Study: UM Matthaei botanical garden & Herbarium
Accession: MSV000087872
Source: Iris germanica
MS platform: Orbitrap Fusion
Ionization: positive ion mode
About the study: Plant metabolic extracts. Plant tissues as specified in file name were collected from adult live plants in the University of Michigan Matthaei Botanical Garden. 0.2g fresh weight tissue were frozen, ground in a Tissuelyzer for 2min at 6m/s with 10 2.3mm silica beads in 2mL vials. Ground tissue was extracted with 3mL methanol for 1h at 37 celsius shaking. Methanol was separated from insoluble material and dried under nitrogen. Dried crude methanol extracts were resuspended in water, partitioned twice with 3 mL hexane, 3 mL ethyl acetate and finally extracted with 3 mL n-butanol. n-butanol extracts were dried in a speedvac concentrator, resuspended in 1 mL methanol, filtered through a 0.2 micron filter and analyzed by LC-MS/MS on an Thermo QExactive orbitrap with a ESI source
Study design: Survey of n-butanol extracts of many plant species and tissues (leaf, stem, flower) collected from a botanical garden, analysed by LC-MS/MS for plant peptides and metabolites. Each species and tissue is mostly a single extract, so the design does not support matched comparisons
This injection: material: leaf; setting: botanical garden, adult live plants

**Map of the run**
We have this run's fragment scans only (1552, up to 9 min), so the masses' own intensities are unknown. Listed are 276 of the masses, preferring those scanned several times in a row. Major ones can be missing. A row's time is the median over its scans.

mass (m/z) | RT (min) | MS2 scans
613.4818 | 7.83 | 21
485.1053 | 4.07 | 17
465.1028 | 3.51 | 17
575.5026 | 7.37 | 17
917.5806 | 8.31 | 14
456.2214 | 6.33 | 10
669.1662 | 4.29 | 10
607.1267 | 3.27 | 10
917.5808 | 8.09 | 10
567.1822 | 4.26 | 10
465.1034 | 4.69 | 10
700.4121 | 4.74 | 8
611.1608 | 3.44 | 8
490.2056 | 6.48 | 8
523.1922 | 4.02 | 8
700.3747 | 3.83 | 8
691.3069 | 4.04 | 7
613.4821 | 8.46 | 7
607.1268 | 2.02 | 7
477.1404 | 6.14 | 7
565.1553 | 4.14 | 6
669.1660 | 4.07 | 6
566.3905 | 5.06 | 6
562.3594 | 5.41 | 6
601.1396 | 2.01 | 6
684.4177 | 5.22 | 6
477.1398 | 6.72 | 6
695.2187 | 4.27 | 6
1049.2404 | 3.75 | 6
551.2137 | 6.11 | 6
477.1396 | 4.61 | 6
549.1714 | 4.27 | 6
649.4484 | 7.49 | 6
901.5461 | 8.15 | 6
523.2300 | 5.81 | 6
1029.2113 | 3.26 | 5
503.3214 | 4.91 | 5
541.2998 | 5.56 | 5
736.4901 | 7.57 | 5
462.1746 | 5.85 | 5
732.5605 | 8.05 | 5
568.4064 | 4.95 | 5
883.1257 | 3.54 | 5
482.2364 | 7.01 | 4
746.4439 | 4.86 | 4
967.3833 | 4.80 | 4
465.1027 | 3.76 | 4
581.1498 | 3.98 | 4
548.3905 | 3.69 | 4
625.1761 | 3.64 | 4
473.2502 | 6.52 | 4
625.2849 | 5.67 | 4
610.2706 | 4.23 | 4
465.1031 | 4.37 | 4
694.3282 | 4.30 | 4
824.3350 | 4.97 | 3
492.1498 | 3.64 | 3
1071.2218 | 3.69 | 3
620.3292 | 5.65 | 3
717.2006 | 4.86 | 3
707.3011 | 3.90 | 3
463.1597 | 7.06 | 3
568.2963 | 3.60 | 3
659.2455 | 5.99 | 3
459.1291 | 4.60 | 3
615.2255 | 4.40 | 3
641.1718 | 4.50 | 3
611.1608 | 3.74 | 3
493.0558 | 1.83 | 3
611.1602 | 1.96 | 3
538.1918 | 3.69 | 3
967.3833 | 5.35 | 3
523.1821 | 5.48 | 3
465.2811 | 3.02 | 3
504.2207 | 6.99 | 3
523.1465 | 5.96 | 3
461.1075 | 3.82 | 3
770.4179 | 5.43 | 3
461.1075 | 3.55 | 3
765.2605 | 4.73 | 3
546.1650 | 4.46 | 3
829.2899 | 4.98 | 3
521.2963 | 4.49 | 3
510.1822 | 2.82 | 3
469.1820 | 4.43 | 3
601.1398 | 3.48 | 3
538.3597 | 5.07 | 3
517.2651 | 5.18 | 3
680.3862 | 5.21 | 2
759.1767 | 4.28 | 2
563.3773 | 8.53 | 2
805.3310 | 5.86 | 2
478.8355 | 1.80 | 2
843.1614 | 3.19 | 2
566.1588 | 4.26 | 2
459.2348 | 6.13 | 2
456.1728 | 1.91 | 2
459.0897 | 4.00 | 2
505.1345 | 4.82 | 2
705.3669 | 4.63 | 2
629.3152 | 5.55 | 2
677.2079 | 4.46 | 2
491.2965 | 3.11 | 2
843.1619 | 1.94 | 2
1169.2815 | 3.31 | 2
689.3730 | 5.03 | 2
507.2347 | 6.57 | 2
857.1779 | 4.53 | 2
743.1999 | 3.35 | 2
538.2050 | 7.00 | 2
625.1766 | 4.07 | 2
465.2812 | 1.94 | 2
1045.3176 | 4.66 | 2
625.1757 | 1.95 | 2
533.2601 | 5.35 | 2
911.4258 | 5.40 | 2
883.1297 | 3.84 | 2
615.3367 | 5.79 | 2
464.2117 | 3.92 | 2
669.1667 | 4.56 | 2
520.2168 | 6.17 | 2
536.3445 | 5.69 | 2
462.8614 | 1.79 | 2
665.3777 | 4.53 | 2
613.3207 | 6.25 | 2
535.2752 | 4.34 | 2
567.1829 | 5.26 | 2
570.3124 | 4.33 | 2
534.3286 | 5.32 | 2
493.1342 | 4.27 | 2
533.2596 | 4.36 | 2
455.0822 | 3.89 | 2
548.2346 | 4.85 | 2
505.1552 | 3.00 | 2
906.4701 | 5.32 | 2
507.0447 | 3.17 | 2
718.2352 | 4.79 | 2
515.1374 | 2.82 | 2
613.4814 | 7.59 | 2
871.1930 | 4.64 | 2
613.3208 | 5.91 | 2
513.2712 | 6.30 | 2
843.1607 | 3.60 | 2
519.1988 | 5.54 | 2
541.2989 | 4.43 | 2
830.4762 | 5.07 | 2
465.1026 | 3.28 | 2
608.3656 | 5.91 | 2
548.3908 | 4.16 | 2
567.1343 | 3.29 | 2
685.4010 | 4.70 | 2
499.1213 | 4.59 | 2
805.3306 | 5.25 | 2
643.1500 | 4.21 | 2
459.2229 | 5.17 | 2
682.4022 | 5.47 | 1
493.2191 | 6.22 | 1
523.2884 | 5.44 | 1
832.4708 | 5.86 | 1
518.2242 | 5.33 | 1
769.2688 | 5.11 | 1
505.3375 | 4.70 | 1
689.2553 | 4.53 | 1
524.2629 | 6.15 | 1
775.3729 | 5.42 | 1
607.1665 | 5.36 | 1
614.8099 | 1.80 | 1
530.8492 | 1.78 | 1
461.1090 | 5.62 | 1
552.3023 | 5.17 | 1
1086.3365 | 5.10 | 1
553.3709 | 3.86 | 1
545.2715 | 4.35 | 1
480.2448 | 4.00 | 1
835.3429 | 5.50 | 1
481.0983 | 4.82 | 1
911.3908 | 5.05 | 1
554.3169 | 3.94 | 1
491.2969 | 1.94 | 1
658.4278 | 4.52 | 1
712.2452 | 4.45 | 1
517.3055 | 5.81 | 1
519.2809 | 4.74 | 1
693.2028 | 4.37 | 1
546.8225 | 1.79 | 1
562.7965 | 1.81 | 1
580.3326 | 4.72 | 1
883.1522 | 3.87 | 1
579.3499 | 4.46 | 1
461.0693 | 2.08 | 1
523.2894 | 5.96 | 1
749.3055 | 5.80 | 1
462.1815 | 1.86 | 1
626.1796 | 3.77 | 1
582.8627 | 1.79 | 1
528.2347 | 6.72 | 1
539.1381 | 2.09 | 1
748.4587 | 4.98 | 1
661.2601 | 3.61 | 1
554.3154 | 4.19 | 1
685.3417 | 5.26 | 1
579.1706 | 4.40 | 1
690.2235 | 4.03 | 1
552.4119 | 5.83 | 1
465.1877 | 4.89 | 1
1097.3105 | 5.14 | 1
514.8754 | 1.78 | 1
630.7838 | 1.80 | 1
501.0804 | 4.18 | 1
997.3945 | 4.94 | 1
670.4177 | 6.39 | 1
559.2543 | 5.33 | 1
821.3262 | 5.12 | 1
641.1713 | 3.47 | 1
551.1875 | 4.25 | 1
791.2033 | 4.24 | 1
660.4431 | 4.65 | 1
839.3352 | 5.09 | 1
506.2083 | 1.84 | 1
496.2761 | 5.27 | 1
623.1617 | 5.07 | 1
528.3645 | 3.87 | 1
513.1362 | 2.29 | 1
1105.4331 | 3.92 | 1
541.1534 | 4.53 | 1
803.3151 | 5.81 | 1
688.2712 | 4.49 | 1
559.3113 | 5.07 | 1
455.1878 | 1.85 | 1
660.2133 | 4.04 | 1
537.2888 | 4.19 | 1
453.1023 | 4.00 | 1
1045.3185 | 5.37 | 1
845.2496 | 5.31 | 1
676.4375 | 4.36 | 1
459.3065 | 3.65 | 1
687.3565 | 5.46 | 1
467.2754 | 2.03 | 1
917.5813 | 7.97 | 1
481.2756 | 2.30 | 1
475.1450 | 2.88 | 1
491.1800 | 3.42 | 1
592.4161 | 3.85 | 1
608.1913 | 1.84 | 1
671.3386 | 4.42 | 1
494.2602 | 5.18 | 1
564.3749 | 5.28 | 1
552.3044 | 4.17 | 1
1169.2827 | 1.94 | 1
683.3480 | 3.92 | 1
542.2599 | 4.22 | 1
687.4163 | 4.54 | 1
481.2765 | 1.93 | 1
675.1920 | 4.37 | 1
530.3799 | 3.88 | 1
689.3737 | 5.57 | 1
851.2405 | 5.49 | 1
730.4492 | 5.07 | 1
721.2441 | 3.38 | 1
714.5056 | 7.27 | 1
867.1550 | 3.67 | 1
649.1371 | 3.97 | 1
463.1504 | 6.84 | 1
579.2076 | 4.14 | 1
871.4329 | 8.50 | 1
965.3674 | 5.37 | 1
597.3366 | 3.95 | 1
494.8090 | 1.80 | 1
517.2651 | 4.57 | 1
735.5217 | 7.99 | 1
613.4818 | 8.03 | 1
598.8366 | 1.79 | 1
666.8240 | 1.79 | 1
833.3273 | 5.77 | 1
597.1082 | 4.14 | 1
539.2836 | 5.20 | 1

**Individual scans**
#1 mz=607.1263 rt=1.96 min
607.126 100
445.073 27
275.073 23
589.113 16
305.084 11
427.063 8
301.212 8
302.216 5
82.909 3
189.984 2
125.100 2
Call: Likely formula C25H28O16 ([M+Na]+, ion C25H28NaO16+).
Assigned peaks:
- 275.073 C9H16NaO8+
- 305.084 C10H18NaO9+
- 427.063 C19H16NaO10+ (C6H12O6 lost)
- 445.073 C19H18NaO11+ (C6H10O5 lost)
- 607.126 C25H28NaO16+ precursor
Possible structures for C25H28O16 [M+Na]+ (probability):
- O=c1c2cc(O)c(O)cc2oc2cc(O)c(C3OC(COC4OC(CO)C(O)C(O)C4O)C(O)C(O)C3O)c(O)c12 (in silico) (0.11)
- other (0.89)

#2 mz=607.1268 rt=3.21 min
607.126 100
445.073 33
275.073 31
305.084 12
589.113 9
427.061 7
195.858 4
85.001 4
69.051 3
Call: Likely formula C25H28O16 ([M+Na]+, ion C25H28NaO16+).
Assigned peaks:
- 275.073 C9H16NaO8+
- 305.084 C10H18NaO9+
- 445.073 C19H18NaO11+ (C6H10O5 lost)
- 607.126 C25H28NaO16+ precursor
Possible structures for C25H28O16 [M+Na]+ (probability):
- O=c1c2cc(O)c(O)cc2oc2cc(O)c(C3OC(COC4OC(CO)C(O)C(O)C4O)C(O)C(O)C3O)c(O)c12 (in silico) (0.11)
- other (0.89)

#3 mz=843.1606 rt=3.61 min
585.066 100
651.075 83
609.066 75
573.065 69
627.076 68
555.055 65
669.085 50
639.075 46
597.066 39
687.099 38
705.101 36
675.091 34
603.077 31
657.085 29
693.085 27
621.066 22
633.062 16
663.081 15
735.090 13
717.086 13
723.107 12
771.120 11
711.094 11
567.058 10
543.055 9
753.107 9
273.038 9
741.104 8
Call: Tentatively O=c1c2cc(O)c(O)cc2oc2c(-c3c(O)c(C4OC(CO)C(O)C(O)C4O)c(O)c4c(=O)c5cc(O)c(O)cc5oc34)c(O)c(C3OC(CO)C(O)C(O)C3O)c(O)c12 or a related isomer (C38H34O22, [M+H]+). Much of the strong signal is not assigned to this ion.

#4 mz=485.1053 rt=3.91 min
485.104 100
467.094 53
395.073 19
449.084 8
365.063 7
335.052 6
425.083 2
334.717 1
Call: Likely Isoscoparin, COc1cc(-c2cc(=O)c3c(O)c(C4OC(CO)C(O)C(O)C4O)c(O)cc3o2)ccc1O or a close isomer (C22H22O11, [M+Na]+).
Assigned peaks:
- 335.052 C17H12NaO6+ (C5H10O5 lost)
- 365.063 C18H14NaO7+ (C4H8O4 lost)
- 395.073 C19H16NaO8+ (C3H6O3 lost)
- 467.094 C22H20NaO10+ (H2O lost)
- 485.104 C22H22NaO11+ precursor
Possible structures for C22H22O11 [M+Na]+ (probability):
- Isoscoparin, COc1cc(-c2cc(=O)c3c(O)c(C4OC(CO)C(O)C(O)C4O)c(O)cc3o2)ccc1O (0.09)
- Swertiajaponin, COc1cc2oc(-c3ccc(O)c(O)c3)cc(=O)c2c(O)c1C1OC(CO)C(O)C(O)C1O (0.04)
- other (0.87)

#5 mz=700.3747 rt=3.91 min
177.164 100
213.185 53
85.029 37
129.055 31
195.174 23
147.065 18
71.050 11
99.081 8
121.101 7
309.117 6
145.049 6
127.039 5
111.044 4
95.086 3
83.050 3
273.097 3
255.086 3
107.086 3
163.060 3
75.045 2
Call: Likely formula C31H54O16 ([M+NH4]+, ion C31H58NO16+).
Assigned peaks:
- 71.050 C4H7O+
- 85.029 C4H5O2+
- 99.081 C6H11O+
- 121.101 C9H13+
- 127.039 C6H7O3+
- 129.055 C6H9O3+
- 145.049 C6H9O4+
- 147.065 C6H11O4+
- 177.164 C13H21+
- 195.174 C13H23O+
- 213.185 C13H25O2+
- 309.117 C12H21O9+

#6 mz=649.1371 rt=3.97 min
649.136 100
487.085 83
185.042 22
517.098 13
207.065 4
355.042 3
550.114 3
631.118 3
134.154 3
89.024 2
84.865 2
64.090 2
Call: Quercetin-3,4'-O-di-beta-glucoside, O=c1c(OC2OC(CO)C(O)C(O)C2O)c(-c2ccc(OC3OC(CO)C(O)C(O)C3O)c(O)c2)oc2cc(O)cc(O)c12 or a close isomer (C27H30O17, [M+Na]+).
Assigned peaks:
- 185.042 C6H10NaO5+
- 207.065 C11H11O4+
- 487.085 C21H20NaO12+ (C6H10O5 lost)
- 649.136 C27H30NaO17+ precursor

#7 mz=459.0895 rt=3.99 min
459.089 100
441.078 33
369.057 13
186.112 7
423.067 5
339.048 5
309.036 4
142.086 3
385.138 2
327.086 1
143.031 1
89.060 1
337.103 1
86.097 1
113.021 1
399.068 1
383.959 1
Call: C20H20O11, [M+Na]+: Irisxanthone or an isomer (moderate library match). c1(=O)c2ccc(O)c(OC)c2oc2cc(O)c(C3OC(CO)C(O)C(O)C3O)c(O)c12.
Assigned peaks:
- 89.060 C4H9O2+
- 113.021 C3H6NaO3+
- 143.031 C4H8NaO4+
- 309.036 C15H10NaO6+ (C5H10O5 lost)
- 339.048 C16H12NaO7+ (C4H8O4 lost)
- 369.057 C17H14NaO8+ (C3H6O3 lost)
- 399.068 C18H16NaO9+ (C2H4O2 lost)
- 441.078 C20H18NaO10+ (H2O lost)
- 459.089 C20H20NaO11+ precursor

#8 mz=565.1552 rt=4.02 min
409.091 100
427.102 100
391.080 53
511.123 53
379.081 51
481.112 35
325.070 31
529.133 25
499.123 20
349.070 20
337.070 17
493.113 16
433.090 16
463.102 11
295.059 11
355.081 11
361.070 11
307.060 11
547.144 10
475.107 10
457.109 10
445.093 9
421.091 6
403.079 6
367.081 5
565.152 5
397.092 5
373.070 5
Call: [M+H]+, C26H28O14, O=c1cc(-c2ccc(O)cc2)oc2c(C3OC(CO)C(O)C(O)C3O)c(O)c(C3OCC(O)C(O)C3O)c(O)c12, Isoschaftoside [level 2] The isomer Schaftoside (O=c1cc(-c2ccc(O)cc2)oc2c(C3OCC(O)C(O)C3O)c(O)c(C3OC(CO)C(O)C(O)C3O)c(O)c12) fits about as well.
Assigned peaks:
- 295.059 C17H11O5+
- 307.060 C18H11O5+
- 325.070 C18H13O6+
- 337.070 C19H13O6+
- 355.081 C19H15O7+
- 367.081 C20H15O7+ (C6H14O7 lost)
- 421.091 C23H17O8+
- 427.102 C22H19O9+ (C4H10O5 lost)
- 433.090 C24H17O8+
- 445.093 C25H17O8+
- 463.102 C25H19O9+
- 475.107 C19H23O14+ (C7H6 lost)
- 481.112 C25H21O10+
- 493.113 C26H21O10+
- 499.123 C25H23O11+
- 511.123 C26H23O11+ (3 H2O lost)
- 529.133 C26H25O12+ (2 H2O lost)
- 565.152 C26H29O14+ precursor

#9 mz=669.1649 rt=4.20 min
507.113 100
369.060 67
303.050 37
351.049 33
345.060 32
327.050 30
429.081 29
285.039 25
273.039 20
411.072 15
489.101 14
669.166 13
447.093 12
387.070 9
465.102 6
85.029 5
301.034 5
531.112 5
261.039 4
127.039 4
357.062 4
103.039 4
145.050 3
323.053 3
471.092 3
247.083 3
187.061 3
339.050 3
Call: Likely formula C29H32O18 ([M+H]+, ion C29H33O18+). Class: Benzopyrans.
Assigned peaks:
- 85.029 C4H5O2+
- 127.039 C6H7O3+
- 261.039 C13H9O6+
- 273.039 C14H9O6+
- 285.039 C15H9O6+
- 301.034 C15H9O7+
- 303.050 C15H11O7+
- 327.050 C17H11O7+
- 345.060 C17H13O8+
- 351.049 C19H11O7+
- 357.062 C18H13O8+
- 369.060 C19H13O8+
- 387.070 C19H15O9+
- 411.072 C21H15O9+
- 429.081 C21H17O10+
- 447.093 C21H19O11+
- 465.102 C21H21O12+
- 489.101 C23H21O12+ (C6H12O6 lost)
- 507.113 C23H23O13+ (C6H10O5 lost)
- 531.112 C25H23O13+ (C4H10O5 lost)
- 669.166 C29H33O18+ precursor

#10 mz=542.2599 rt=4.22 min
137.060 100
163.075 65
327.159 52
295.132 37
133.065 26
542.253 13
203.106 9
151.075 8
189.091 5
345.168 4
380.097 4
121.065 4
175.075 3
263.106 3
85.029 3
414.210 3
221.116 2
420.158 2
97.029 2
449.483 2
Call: Tentatively Secoisolariciresinol monoglucoside, COc1cc(CC(CO)C(COC2OC(CO)C(O)C(O)C2O)Cc2ccc(O)c(OC)c2)ccc1O or a related isomer (C26H36O11, [M+NH4]+).
Assigned peaks:
- 133.065 C9H9O+
- 137.060 C8H9O2+
- 151.075 C9H11O2+
- 163.075 C10H11O2+
- 189.091 C12H13O2+
- 203.106 C13H15O2+
- 295.132 C19H19O3+
- 345.168 C20H25O5+ (C6H15NO6 lost)
Possible structures for C26H36O11 [M+NH4]+ (probability):
- Secoisolariciresinol monoglucoside, COc1cc(CC(CO)C(COC2OC(CO)C(O)C(O)C2O)Cc2ccc(O)c(OC)c2)ccc1O (0.41)
- COc1cc(CC(CO)C(CO)Cc2ccc(OC3OC(CO)C(O)C(O)C3O)c(OC)c2)ccc1O (0.11)
- other (0.48)

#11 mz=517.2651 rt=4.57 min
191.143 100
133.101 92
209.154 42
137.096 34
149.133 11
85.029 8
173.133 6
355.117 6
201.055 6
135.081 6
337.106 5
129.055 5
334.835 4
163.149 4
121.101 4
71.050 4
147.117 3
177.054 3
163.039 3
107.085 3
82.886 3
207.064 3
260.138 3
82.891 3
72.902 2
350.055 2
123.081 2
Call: Tentatively Gusanlungionoside A, CC1=CC(=O)CC(C)(C)C1C=CC(C)OC1OC(CO)C(O)C(O)C1OC1OC(C)C(O)C(O)C1O or a related isomer (C25H40O11, [M+H]+). Class: Fatty Acyls.
Assigned peaks:
- 85.029 C4H5O2+
- 121.101 C9H13+
- 129.055 C6H9O3+
- 133.101 C10H13+
- 135.081 C9H11O+
- 137.096 C9H13O+
- 149.133 C11H17+
- 163.149 C12H19+
- 173.133 C13H17+
- 191.143 C13H19O+
- 201.055 C12H9O3+
- 209.154 C13H21O2+
Possible structures for C25H40O11 [M+H]+ (probability):
- Gusanlungionoside A, CC1=CC(=O)CC(C)(C)C1C=CC(C)OC1OC(CO)C(O)C(O)C1OC1OC(C)C(O)C(O)C1O (0.06)
- Eriojaposide B, CC1=CC(=O)CC(C)(C)C1C=CC(C)OC1OC(COC2OC(C)C(O)C(O)C2O)C(O)C(O)C1O (0.04)
- other (0.90)

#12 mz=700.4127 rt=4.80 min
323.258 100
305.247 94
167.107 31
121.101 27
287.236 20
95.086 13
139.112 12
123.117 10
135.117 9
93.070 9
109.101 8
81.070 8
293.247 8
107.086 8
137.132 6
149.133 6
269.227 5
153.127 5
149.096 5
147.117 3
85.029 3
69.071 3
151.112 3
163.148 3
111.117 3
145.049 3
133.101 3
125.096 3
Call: Likely formula C32H58O15 ([M+NH4]+, ion C32H62NO15+).
Assigned peaks:
- 81.070 C6H9+
- 93.070 C7H9+
- 95.086 C7H11+
- 107.086 C8H11+
- 109.101 C8H13+
- 121.101 C9H13+
- 123.117 C9H15+
- 135.117 C10H15+
- 137.132 C10H17+
- 139.112 C9H15O+
- 149.096 C10H13O+
- 149.133 C11H17+
- 153.127 C10H17O+
- 167.107 C10H15O2+
- 269.227 C20H29+
- 287.236 C20H31O+
- 293.247 C19H33O2+
- 305.247 C20H33O2+
- 323.258 C20H35O3+

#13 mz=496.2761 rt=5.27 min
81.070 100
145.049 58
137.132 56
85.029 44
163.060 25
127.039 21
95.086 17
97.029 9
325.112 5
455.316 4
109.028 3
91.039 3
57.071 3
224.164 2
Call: Tentatively Jasminoside N, CC(C)=CCCC(C)=CCOC1OC(COC2OC(CO)C(O)C(O)C2O)C(O)C(O)C1O or a related isomer (C22H38O11, [M+NH4]+).
Assigned peaks:
- 81.070 C6H9+
- 85.029 C4H5O2+
- 95.086 C7H11+
- 97.029 C5H5O2+
- 127.039 C6H7O3+
- 137.132 C10H17+
- 145.049 C6H9O4+
- 163.060 C6H11O5+
- 325.112 C12H21O10+ (C10H21NO lost)
Possible structures for C22H38O11 [M+NH4]+ (probability):
- Jasminoside N, CC(C)=CCCC(C)=CCOC1OC(COC2OC(CO)C(O)C(O)C2O)C(O)C(O)C1O (0.12)
- C=CC(C)(CCC=C(C)C)OC1OC(CO)C(OC2OC(CO)C(O)C(O)C2O)C(O)C1O (0.09)
- CC(C)=CCCC(C)=CCOC1OC(CO)C(OC2OC(CO)C(O)C(O)C2O)C(O)C1O (0.06)
- C=CC(C)(CCC=C(C)C)OC1OC(COC2OC(CO)C(O)C(O)C2O)C(O)C(O)C1O (in silico) (0.03)
- other (0.70)

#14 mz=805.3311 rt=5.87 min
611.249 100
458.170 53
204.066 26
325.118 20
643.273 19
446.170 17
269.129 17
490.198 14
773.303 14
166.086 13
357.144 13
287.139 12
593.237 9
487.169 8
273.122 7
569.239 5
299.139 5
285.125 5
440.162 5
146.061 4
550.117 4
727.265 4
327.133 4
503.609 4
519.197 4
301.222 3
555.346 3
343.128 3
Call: Formula C41H48N4O13, ion [M+H]+. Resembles Ep-PxB-5 (C=CC1=C(C)C(=Cc2[nH]c(C3c4[nH]c(Cc5[nH]c(C=O)c(C)c5CCOC5OC(CO)C(O)C(O)C5O)c(C)c4C(=O)C3C(=O)OC)c(CCC(=O)O)c2C)NC1=O) but not peak for peak; possibly an isomer.
Assigned peaks:
- 146.061 C9H8NO+
- 166.086 C9H12NO2+
- 204.066 C11H10NO3+
- 269.129 C16H17N2O2+
- 287.139 C16H19N2O3+
- 299.139 C17H19N2O3+
- 325.118 C18H17N2O4+
- 327.133 C18H19N2O4+
- 357.144 C19H21N2O5+
- 440.162 C26H22N3O4+
- 446.170 C25H24N3O5+
- 458.170 C26H24N3O5+
- 490.198 C27H28N3O6+
- 519.197 C25H31N2O10+
- 643.273 C34H43O12+ (C7H6N4O lost)
- 773.303 C40H45N4O12+ (CH4O lost)

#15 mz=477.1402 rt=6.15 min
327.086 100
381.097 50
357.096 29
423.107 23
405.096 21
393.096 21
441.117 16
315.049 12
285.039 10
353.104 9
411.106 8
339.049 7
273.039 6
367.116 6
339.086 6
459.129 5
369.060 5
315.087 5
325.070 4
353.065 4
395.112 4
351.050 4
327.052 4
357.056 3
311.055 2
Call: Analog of 2-C-beta-Glucofuranosylmangiferin (O=c1c2cc(O)c(O)cc2oc2cc(O)c(C3OC(C(O)CO)C(O)C3O)c(O)c12); mass difference +54.0470, +C4H6. So [M+H]+ of C23H24O11. The link is tentative.
Assigned peaks:
- 273.039 C14H9O6+
- 285.039 C15H9O6+ (C8H16O5 lost)
- 311.055 C17H11O6+ (C6H14O5 lost)
- 315.087 C17H15O6+ (C6H10O5 lost)
- 327.052 C17H11O7+ (C6H14O4 lost)
- 327.086 C18H15O6+ (C5H10O5 lost)
- 339.086 C19H15O6+ (C4H10O5 lost)
- 353.104 C20H17O6+ (C3H8O5 lost)
- 357.096 C19H17O7+ (C4H8O4 lost)
- 381.097 C21H17O7+
- 393.096 C22H17O7+
- 395.112 C22H19O7+
- 405.096 C23H17O7+
- 411.106 C22H19O8+
- 423.107 C23H19O8+ (3 H2O lost)
- 441.117 C23H21O9+ (2 H2O lost)
- 459.129 C23H23O10+ (H2O lost)

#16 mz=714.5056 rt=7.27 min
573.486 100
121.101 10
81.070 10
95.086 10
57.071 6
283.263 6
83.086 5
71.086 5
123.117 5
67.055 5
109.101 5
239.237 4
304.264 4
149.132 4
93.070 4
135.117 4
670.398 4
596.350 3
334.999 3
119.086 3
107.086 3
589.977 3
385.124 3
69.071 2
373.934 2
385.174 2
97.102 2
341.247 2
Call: Fragments are those of a phosphatidylethanolamine. Mass fits PE 34:3, C39H72NO8P, as [M+H]+. Only the total of carbons and double bonds is known.
Assigned peaks:
- 57.071 C4H9+
- 67.055 C5H7+
- 71.086 C5H11+
- 81.070 C6H9+
- 83.086 C6H11+
- 93.070 C7H9+
- 95.086 C7H11+
- 109.101 C8H13+
- 121.101 C9H13+
- 123.117 C9H15+
- 149.132 C11H17+
- 239.237 C16H31O+
- 283.263 C18H35O2+
- 304.264 C20H34NO+
- 573.486 C37H65O4+ (C2H8NO4P lost)

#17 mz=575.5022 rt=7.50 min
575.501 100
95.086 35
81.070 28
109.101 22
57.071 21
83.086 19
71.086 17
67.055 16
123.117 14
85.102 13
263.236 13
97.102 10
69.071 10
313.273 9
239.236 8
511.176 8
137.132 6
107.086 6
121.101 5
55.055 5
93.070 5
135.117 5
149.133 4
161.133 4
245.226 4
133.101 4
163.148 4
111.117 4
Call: Likely formula C37H68O5 ([M+H-H2O]+, ion C37H67O4+).
Assigned peaks:
- 55.055 C4H7+
- 57.071 C4H9+
- 67.055 C5H7+
- 69.071 C5H9+
- 71.086 C5H11+
- 81.070 C6H9+
- 83.086 C6H11+
- 85.102 C6H13+
- 93.070 C7H9+
- 95.086 C7H11+
- 97.102 C7H13+
- 107.086 C8H11+
- 109.101 C8H13+
- 111.117 C8H15+
- 121.101 C9H13+
- 123.117 C9H15+
- 133.101 C10H13+
- 135.117 C10H15+
- 137.132 C10H17+
- 149.133 C11H17+
- 161.133 C12H17+
- 163.148 C12H19+
- 239.236 C16H31O+
- 245.226 C18H29+
- 263.236 C18H31O+
- 313.273 C19H37O3+
- 575.501 C37H67O4+ precursor

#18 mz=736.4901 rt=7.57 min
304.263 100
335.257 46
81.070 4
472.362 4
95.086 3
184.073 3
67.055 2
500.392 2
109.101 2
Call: Likely LNAPE 36:6|LNAPE 18:3/N-18:3, CCC=CCC=CCC=CCCCCCCCC(=O)NCCOP(=O)(O)OCC(O)COC(=O)CCCCCCCC=CCC=CCC=CCC or a close isomer (C41H70NO8P, [M+H]+).
Assigned peaks:
- 81.070 C6H9+
- 304.263 C20H34NO+
- 335.257 C21H35O3+

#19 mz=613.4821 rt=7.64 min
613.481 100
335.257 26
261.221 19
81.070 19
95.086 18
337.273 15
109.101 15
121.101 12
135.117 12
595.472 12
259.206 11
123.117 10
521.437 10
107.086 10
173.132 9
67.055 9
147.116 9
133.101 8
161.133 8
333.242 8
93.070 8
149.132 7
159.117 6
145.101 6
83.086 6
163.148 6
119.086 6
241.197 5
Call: Likely formula C39H64O5 ([M+H]+, ion C39H65O5+). Class: Glycerolipids.
Assigned peaks:
- 67.055 C5H7+
- 81.070 C6H9+
- 83.086 C6H11+
- 93.070 C7H9+
- 95.086 C7H11+
- 107.086 C8H11+
- 109.101 C8H13+
- 119.086 C9H11+
- 121.101 C9H13+
- 123.117 C9H15+
- 133.101 C10H13+
- 135.117 C10H15+
- 145.101 C11H13+
- 147.116 C11H15+
- 149.132 C11H17+
- 159.117 C12H15+
- 161.133 C12H17+
- 163.148 C12H19+
- 173.132 C13H17+
- 259.206 C18H27O+
- 261.221 C18H29O+
- 333.242 C21H33O3+
- 335.257 C21H35O3+
- 337.273 C21H37O3+
- 521.437 C36H57O2+ (C3H8O3 lost)
- 595.472 C39H63O4+ (H2O lost)
- 613.481 C39H65O5+ precursor

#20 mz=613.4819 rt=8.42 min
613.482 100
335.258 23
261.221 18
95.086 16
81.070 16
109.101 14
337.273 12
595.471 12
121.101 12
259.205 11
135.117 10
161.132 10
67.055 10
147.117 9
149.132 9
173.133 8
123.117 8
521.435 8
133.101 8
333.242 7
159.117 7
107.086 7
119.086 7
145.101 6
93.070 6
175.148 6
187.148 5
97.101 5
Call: Likely formula C39H64O5 ([M+H]+, ion C39H65O5+). Class: Glycerolipids.
Assigned peaks:
- 67.055 C5H7+
- 81.070 C6H9+
- 93.070 C7H9+
- 95.086 C7H11+
- 97.101 C7H13+
- 107.086 C8H11+
- 109.101 C8H13+
- 119.086 C9H11+
- 121.101 C9H13+
- 123.117 C9H15+
- 133.101 C10H13+
- 135.117 C10H15+
- 145.101 C11H13+
- 147.117 C11H15+
- 149.132 C11H17+
- 159.117 C12H15+
- 161.132 C12H17+
- 173.133 C13H17+
- 175.148 C13H19+
- 187.148 C14H19+
- 259.205 C18H27O+
- 261.221 C18H29O+
- 333.242 C21H33O3+
- 335.258 C21H35O3+
- 337.273 C21H37O3+
- 521.435 C36H57O2+ (C3H8O3 lost)
- 595.471 C39H63O4+ (H2O lost)
- 613.482 C39H65O5+ precursor

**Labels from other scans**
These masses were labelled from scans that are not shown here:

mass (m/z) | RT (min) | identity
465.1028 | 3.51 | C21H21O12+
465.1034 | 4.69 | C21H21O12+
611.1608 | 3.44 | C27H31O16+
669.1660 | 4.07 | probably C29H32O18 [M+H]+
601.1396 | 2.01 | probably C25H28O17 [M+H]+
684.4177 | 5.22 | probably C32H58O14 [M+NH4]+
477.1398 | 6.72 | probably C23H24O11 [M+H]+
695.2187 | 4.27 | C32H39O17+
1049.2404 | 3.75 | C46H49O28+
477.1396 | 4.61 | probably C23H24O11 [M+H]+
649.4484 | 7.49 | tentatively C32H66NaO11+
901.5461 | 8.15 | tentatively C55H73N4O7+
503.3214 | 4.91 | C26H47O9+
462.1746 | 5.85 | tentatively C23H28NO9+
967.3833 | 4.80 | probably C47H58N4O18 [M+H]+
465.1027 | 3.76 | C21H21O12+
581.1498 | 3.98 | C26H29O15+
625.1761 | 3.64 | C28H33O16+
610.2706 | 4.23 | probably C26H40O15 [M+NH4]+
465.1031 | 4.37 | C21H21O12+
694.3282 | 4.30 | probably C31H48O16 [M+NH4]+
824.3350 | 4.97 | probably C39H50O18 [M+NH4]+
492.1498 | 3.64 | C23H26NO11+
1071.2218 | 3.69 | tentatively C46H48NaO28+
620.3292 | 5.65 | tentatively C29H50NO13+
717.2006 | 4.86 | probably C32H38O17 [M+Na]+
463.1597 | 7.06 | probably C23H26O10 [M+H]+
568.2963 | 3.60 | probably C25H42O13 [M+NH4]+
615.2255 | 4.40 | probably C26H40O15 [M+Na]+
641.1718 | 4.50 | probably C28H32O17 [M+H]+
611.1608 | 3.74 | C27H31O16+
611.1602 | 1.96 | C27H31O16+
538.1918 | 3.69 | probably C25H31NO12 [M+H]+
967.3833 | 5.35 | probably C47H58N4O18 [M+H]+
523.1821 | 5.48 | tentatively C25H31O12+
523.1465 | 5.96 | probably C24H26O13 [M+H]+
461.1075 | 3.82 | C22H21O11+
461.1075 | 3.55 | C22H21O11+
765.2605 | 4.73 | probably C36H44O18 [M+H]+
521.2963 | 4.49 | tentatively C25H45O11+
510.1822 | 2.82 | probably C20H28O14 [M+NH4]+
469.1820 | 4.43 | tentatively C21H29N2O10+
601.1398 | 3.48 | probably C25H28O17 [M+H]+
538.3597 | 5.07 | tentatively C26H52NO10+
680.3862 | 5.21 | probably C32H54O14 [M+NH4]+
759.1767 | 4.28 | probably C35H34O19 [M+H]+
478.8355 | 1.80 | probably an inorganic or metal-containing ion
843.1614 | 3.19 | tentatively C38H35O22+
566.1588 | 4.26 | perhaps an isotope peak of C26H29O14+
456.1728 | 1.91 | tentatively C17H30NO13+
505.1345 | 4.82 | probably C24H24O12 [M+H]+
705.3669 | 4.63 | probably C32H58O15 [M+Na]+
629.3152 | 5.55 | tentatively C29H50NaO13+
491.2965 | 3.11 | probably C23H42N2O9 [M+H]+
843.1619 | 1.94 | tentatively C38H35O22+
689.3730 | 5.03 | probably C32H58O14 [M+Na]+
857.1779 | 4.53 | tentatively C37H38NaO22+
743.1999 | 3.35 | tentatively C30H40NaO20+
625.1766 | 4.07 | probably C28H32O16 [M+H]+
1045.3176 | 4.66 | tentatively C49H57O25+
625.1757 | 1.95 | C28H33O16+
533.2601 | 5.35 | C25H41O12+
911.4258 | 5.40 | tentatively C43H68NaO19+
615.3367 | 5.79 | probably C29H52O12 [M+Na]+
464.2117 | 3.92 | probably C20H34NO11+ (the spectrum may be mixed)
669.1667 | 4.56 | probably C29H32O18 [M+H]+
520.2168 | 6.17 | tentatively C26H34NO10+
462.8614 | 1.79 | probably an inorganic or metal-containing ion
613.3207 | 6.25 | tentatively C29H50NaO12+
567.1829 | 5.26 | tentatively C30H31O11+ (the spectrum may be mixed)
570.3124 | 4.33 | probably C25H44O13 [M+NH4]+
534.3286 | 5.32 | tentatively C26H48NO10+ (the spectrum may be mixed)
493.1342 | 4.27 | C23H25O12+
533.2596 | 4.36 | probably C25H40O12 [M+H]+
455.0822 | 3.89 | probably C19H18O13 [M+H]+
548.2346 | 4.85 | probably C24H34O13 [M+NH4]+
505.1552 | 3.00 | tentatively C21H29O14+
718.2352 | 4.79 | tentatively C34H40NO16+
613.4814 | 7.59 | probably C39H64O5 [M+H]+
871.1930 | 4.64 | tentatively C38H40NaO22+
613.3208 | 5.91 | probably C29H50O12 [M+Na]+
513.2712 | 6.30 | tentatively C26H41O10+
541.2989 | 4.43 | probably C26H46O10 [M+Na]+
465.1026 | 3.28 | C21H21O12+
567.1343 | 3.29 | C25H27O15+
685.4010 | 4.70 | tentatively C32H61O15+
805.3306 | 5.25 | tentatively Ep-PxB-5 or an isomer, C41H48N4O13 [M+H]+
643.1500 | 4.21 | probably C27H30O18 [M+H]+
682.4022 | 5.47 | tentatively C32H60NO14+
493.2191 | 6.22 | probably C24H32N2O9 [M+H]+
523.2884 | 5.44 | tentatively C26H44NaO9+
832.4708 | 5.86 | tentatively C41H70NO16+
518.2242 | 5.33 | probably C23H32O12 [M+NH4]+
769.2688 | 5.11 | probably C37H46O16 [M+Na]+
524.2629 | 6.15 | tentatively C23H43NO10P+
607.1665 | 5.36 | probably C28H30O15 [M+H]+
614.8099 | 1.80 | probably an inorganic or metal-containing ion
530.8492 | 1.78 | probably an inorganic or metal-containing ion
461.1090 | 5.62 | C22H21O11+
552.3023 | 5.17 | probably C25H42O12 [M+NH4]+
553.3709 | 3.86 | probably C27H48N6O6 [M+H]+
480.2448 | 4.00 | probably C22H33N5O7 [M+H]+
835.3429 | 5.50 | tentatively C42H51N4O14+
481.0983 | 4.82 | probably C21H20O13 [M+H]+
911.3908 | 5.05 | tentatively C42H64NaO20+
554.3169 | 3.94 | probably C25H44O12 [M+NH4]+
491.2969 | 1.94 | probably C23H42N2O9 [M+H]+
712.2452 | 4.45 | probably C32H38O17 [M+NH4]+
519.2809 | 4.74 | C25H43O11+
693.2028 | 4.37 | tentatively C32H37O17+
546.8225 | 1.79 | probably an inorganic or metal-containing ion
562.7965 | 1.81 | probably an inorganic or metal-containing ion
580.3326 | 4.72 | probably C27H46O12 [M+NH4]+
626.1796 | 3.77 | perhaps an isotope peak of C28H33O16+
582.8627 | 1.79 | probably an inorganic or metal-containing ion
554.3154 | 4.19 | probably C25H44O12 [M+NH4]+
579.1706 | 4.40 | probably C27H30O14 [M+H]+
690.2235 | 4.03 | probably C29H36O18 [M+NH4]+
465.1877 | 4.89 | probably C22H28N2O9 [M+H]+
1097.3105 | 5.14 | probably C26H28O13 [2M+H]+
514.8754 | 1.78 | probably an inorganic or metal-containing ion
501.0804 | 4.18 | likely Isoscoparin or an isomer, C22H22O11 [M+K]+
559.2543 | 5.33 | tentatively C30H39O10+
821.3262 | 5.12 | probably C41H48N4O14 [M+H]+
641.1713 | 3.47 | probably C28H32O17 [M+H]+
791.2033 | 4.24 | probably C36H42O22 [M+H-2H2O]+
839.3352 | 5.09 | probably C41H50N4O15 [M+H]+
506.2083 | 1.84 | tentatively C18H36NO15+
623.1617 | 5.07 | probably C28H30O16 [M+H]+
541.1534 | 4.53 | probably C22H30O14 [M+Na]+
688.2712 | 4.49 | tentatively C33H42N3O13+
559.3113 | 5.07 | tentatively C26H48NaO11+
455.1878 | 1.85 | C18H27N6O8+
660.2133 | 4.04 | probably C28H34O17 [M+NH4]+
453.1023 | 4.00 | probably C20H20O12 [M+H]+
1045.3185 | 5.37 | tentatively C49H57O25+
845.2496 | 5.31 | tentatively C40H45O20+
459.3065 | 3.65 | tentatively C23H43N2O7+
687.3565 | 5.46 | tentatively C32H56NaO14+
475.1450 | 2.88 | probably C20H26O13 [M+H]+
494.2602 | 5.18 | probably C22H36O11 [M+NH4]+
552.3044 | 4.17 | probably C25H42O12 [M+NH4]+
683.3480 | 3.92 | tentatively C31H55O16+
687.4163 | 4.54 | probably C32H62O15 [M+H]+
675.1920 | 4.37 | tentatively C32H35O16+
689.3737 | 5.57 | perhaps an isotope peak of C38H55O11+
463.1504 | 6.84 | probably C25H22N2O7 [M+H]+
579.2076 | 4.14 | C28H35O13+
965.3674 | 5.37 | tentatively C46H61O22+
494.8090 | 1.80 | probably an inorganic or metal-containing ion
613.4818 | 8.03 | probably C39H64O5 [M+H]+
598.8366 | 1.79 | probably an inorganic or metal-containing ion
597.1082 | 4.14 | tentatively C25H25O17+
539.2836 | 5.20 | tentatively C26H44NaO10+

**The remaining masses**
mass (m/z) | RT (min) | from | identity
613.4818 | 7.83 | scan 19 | probably C39H64O5 [M+H]+
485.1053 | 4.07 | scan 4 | likely Isoscoparin or an isomer, C22H22O11 [M+Na]+
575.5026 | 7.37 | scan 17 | probably C37H68O5 [M+H-H2O]+
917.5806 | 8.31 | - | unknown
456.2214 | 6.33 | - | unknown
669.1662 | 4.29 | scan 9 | probably C29H32O18 [M+H]+
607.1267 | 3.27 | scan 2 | probably C25H28O16 [M+Na]+
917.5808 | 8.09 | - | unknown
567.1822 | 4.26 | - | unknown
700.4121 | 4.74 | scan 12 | probably C32H58O15 [M+NH4]+
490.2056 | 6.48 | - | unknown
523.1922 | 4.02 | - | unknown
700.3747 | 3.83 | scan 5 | probably C31H54O16 [M+NH4]+
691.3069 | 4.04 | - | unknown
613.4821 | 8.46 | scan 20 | probably C39H64O5 [M+H]+
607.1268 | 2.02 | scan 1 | probably C25H28O16 [M+Na]+
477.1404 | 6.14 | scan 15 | probably C23H24O11 [M+H]+
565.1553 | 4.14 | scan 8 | putatively Isoschaftoside or an isomer, C26H28O14 [M+H]+
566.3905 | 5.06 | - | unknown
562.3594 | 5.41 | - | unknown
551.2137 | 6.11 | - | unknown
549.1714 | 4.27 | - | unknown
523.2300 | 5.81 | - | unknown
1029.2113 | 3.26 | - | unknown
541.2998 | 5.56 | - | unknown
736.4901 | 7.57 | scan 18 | likely LNAPE 36:6|LNAPE 18:3/N-18:3 or an isomer, C41H70NO8P [M+H]+
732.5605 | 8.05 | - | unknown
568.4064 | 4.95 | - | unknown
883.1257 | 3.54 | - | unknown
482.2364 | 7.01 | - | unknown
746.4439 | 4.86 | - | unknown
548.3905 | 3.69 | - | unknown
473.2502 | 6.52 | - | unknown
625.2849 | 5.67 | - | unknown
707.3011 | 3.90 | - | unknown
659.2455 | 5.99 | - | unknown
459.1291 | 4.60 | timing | probably [M+H-H2O]+ of the molecule that gives 477.1396 (C23H24O11)
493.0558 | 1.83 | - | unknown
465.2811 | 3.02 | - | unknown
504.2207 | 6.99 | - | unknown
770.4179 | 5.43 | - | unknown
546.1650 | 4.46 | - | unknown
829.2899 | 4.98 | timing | probably [M+Na]+ of the molecule that gives 824.3350 (C39H50O18)
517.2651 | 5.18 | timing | probably [M+H-H2O]+ of the molecule that gives 552.3023 (C25H42O12)
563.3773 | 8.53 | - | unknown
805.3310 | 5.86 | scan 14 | tentatively Ep-PxB-5 or an isomer, C41H48N4O13 [M+H]+
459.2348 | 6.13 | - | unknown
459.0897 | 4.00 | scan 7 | tentatively Irisxanthone or an isomer, C20H20O11 [M+Na]+
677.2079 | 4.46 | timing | probably [M+H-H2O]+ of the molecule that gives 712.2452 (C32H38O17)
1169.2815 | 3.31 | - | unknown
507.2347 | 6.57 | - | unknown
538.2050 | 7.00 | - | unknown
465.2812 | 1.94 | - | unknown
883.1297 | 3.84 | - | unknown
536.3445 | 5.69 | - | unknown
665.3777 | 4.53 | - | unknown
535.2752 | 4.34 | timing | probably [M+H-H2O]+ of the molecule that gives 570.3124 (C25H44O13)
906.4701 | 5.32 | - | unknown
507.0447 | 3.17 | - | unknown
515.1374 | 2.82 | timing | probably [M+Na]+ of the molecule that gives 510.1822 (C20H28O14)
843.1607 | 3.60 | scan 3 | tentatively O=c1c2cc(O)c(O)cc2oc2c(-c3c(O)c(C4OC(CO)C(O)C(O)C4O)c(O)c4c(=O)c5cc(O)c(O)cc5oc34)c(O)c(C3OC(CO)C(O)C(O)C3O)c(O)c12 or an isomer, C38H34O22 [M+H]+ (the spectrum may be mixed)
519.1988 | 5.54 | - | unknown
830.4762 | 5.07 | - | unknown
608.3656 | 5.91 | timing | probably [M+NH4]+ of the molecule that gives 613.3208 (C29H50O12)
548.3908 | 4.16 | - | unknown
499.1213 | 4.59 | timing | probably [M+Na]+ of the molecule that gives 477.1396 (C23H24O11)
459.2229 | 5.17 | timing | probably [M+H-H2O]+ of the molecule that gives 494.2602 (C22H36O11)
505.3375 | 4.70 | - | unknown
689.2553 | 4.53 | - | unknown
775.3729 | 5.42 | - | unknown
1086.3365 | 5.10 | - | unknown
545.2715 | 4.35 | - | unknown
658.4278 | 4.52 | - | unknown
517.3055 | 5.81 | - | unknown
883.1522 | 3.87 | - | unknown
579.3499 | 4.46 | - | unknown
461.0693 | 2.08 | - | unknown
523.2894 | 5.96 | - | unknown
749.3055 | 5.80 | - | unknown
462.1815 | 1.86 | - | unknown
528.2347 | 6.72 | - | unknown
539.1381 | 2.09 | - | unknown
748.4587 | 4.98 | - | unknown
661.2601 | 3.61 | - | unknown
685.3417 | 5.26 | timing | probably [M+Na]+ of the molecule that gives 680.3862 (C32H54O14)
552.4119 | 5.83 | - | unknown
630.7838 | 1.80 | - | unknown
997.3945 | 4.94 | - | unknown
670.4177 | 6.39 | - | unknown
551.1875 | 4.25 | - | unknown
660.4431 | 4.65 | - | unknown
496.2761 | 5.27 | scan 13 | tentatively Jasminoside N or an isomer, C22H38O11 [M+NH4]+
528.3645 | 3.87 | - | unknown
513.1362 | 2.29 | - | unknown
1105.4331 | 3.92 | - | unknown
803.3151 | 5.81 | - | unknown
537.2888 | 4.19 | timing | probably [M+H]+ of the molecule that gives 554.3154 (C25H44O12)
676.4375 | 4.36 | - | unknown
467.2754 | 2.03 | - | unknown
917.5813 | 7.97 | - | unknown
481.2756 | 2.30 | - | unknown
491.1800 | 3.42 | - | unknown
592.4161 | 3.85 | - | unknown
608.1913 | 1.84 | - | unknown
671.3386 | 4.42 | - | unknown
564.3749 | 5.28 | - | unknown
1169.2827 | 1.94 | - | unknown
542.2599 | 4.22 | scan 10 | tentatively Secoisolariciresinol monoglucoside or an isomer, C26H36O11 [M+NH4]+
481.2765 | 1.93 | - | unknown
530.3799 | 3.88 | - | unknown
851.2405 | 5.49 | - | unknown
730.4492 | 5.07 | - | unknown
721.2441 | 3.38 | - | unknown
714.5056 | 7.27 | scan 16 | PE 34:3, C39H72NO8P [M+H]+
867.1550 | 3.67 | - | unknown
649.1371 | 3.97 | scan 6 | Quercetin-3,4'-O-di-beta-glucoside or an isomer, C27H30O17 [M+Na]+
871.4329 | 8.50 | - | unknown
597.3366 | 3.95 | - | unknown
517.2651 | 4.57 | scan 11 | tentatively Gusanlungionoside A or an isomer, C25H40O11 [M+H]+
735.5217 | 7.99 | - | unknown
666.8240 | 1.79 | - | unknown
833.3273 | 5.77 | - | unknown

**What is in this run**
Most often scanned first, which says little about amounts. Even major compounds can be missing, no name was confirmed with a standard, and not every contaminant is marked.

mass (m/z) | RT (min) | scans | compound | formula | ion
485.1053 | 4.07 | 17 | likely Isoscoparin or an isomer | C22H22O11 | [M+Na]+
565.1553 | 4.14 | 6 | putatively Isoschaftoside or an isomer | C26H28O14 | [M+H]+
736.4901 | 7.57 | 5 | likely LNAPE 36:6|LNAPE 18:3/N-18:3 or an isomer | C41H70NO8P | [M+H]+
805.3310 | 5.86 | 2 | tentatively Ep-PxB-5 or an isomer | C41H48N4O13 | [M+H]+
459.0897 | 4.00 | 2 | tentatively Irisxanthone or an isomer | C20H20O11 | [M+Na]+
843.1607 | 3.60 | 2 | tentatively O=c1c2cc(O)c(O)cc2oc2c(-c3c(O)c(C4OC(CO)C(O)C(O)C4O)c(O)c4c(=O)c5cc(O)c(O)cc5oc34)c(O)c(C3OC(CO)C(O)C(O)C3O)c(O)c12 or an isomer (the spectrum may be mixed) | C38H34O22 | [M+H]+
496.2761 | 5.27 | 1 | tentatively Jasminoside N or an isomer | C22H38O11 | [M+NH4]+
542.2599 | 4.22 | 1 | tentatively Secoisolariciresinol monoglucoside or an isomer | C26H36O11 | [M+NH4]+
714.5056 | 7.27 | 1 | PE 34:3 | C39H72NO8P | [M+H]+
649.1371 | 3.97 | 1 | Quercetin-3,4'-O-di-beta-glucoside or an isomer | C27H30O17 | [M+Na]+
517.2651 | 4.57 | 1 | tentatively Gusanlungionoside A or an isomer | C25H40O11 | [M+H]+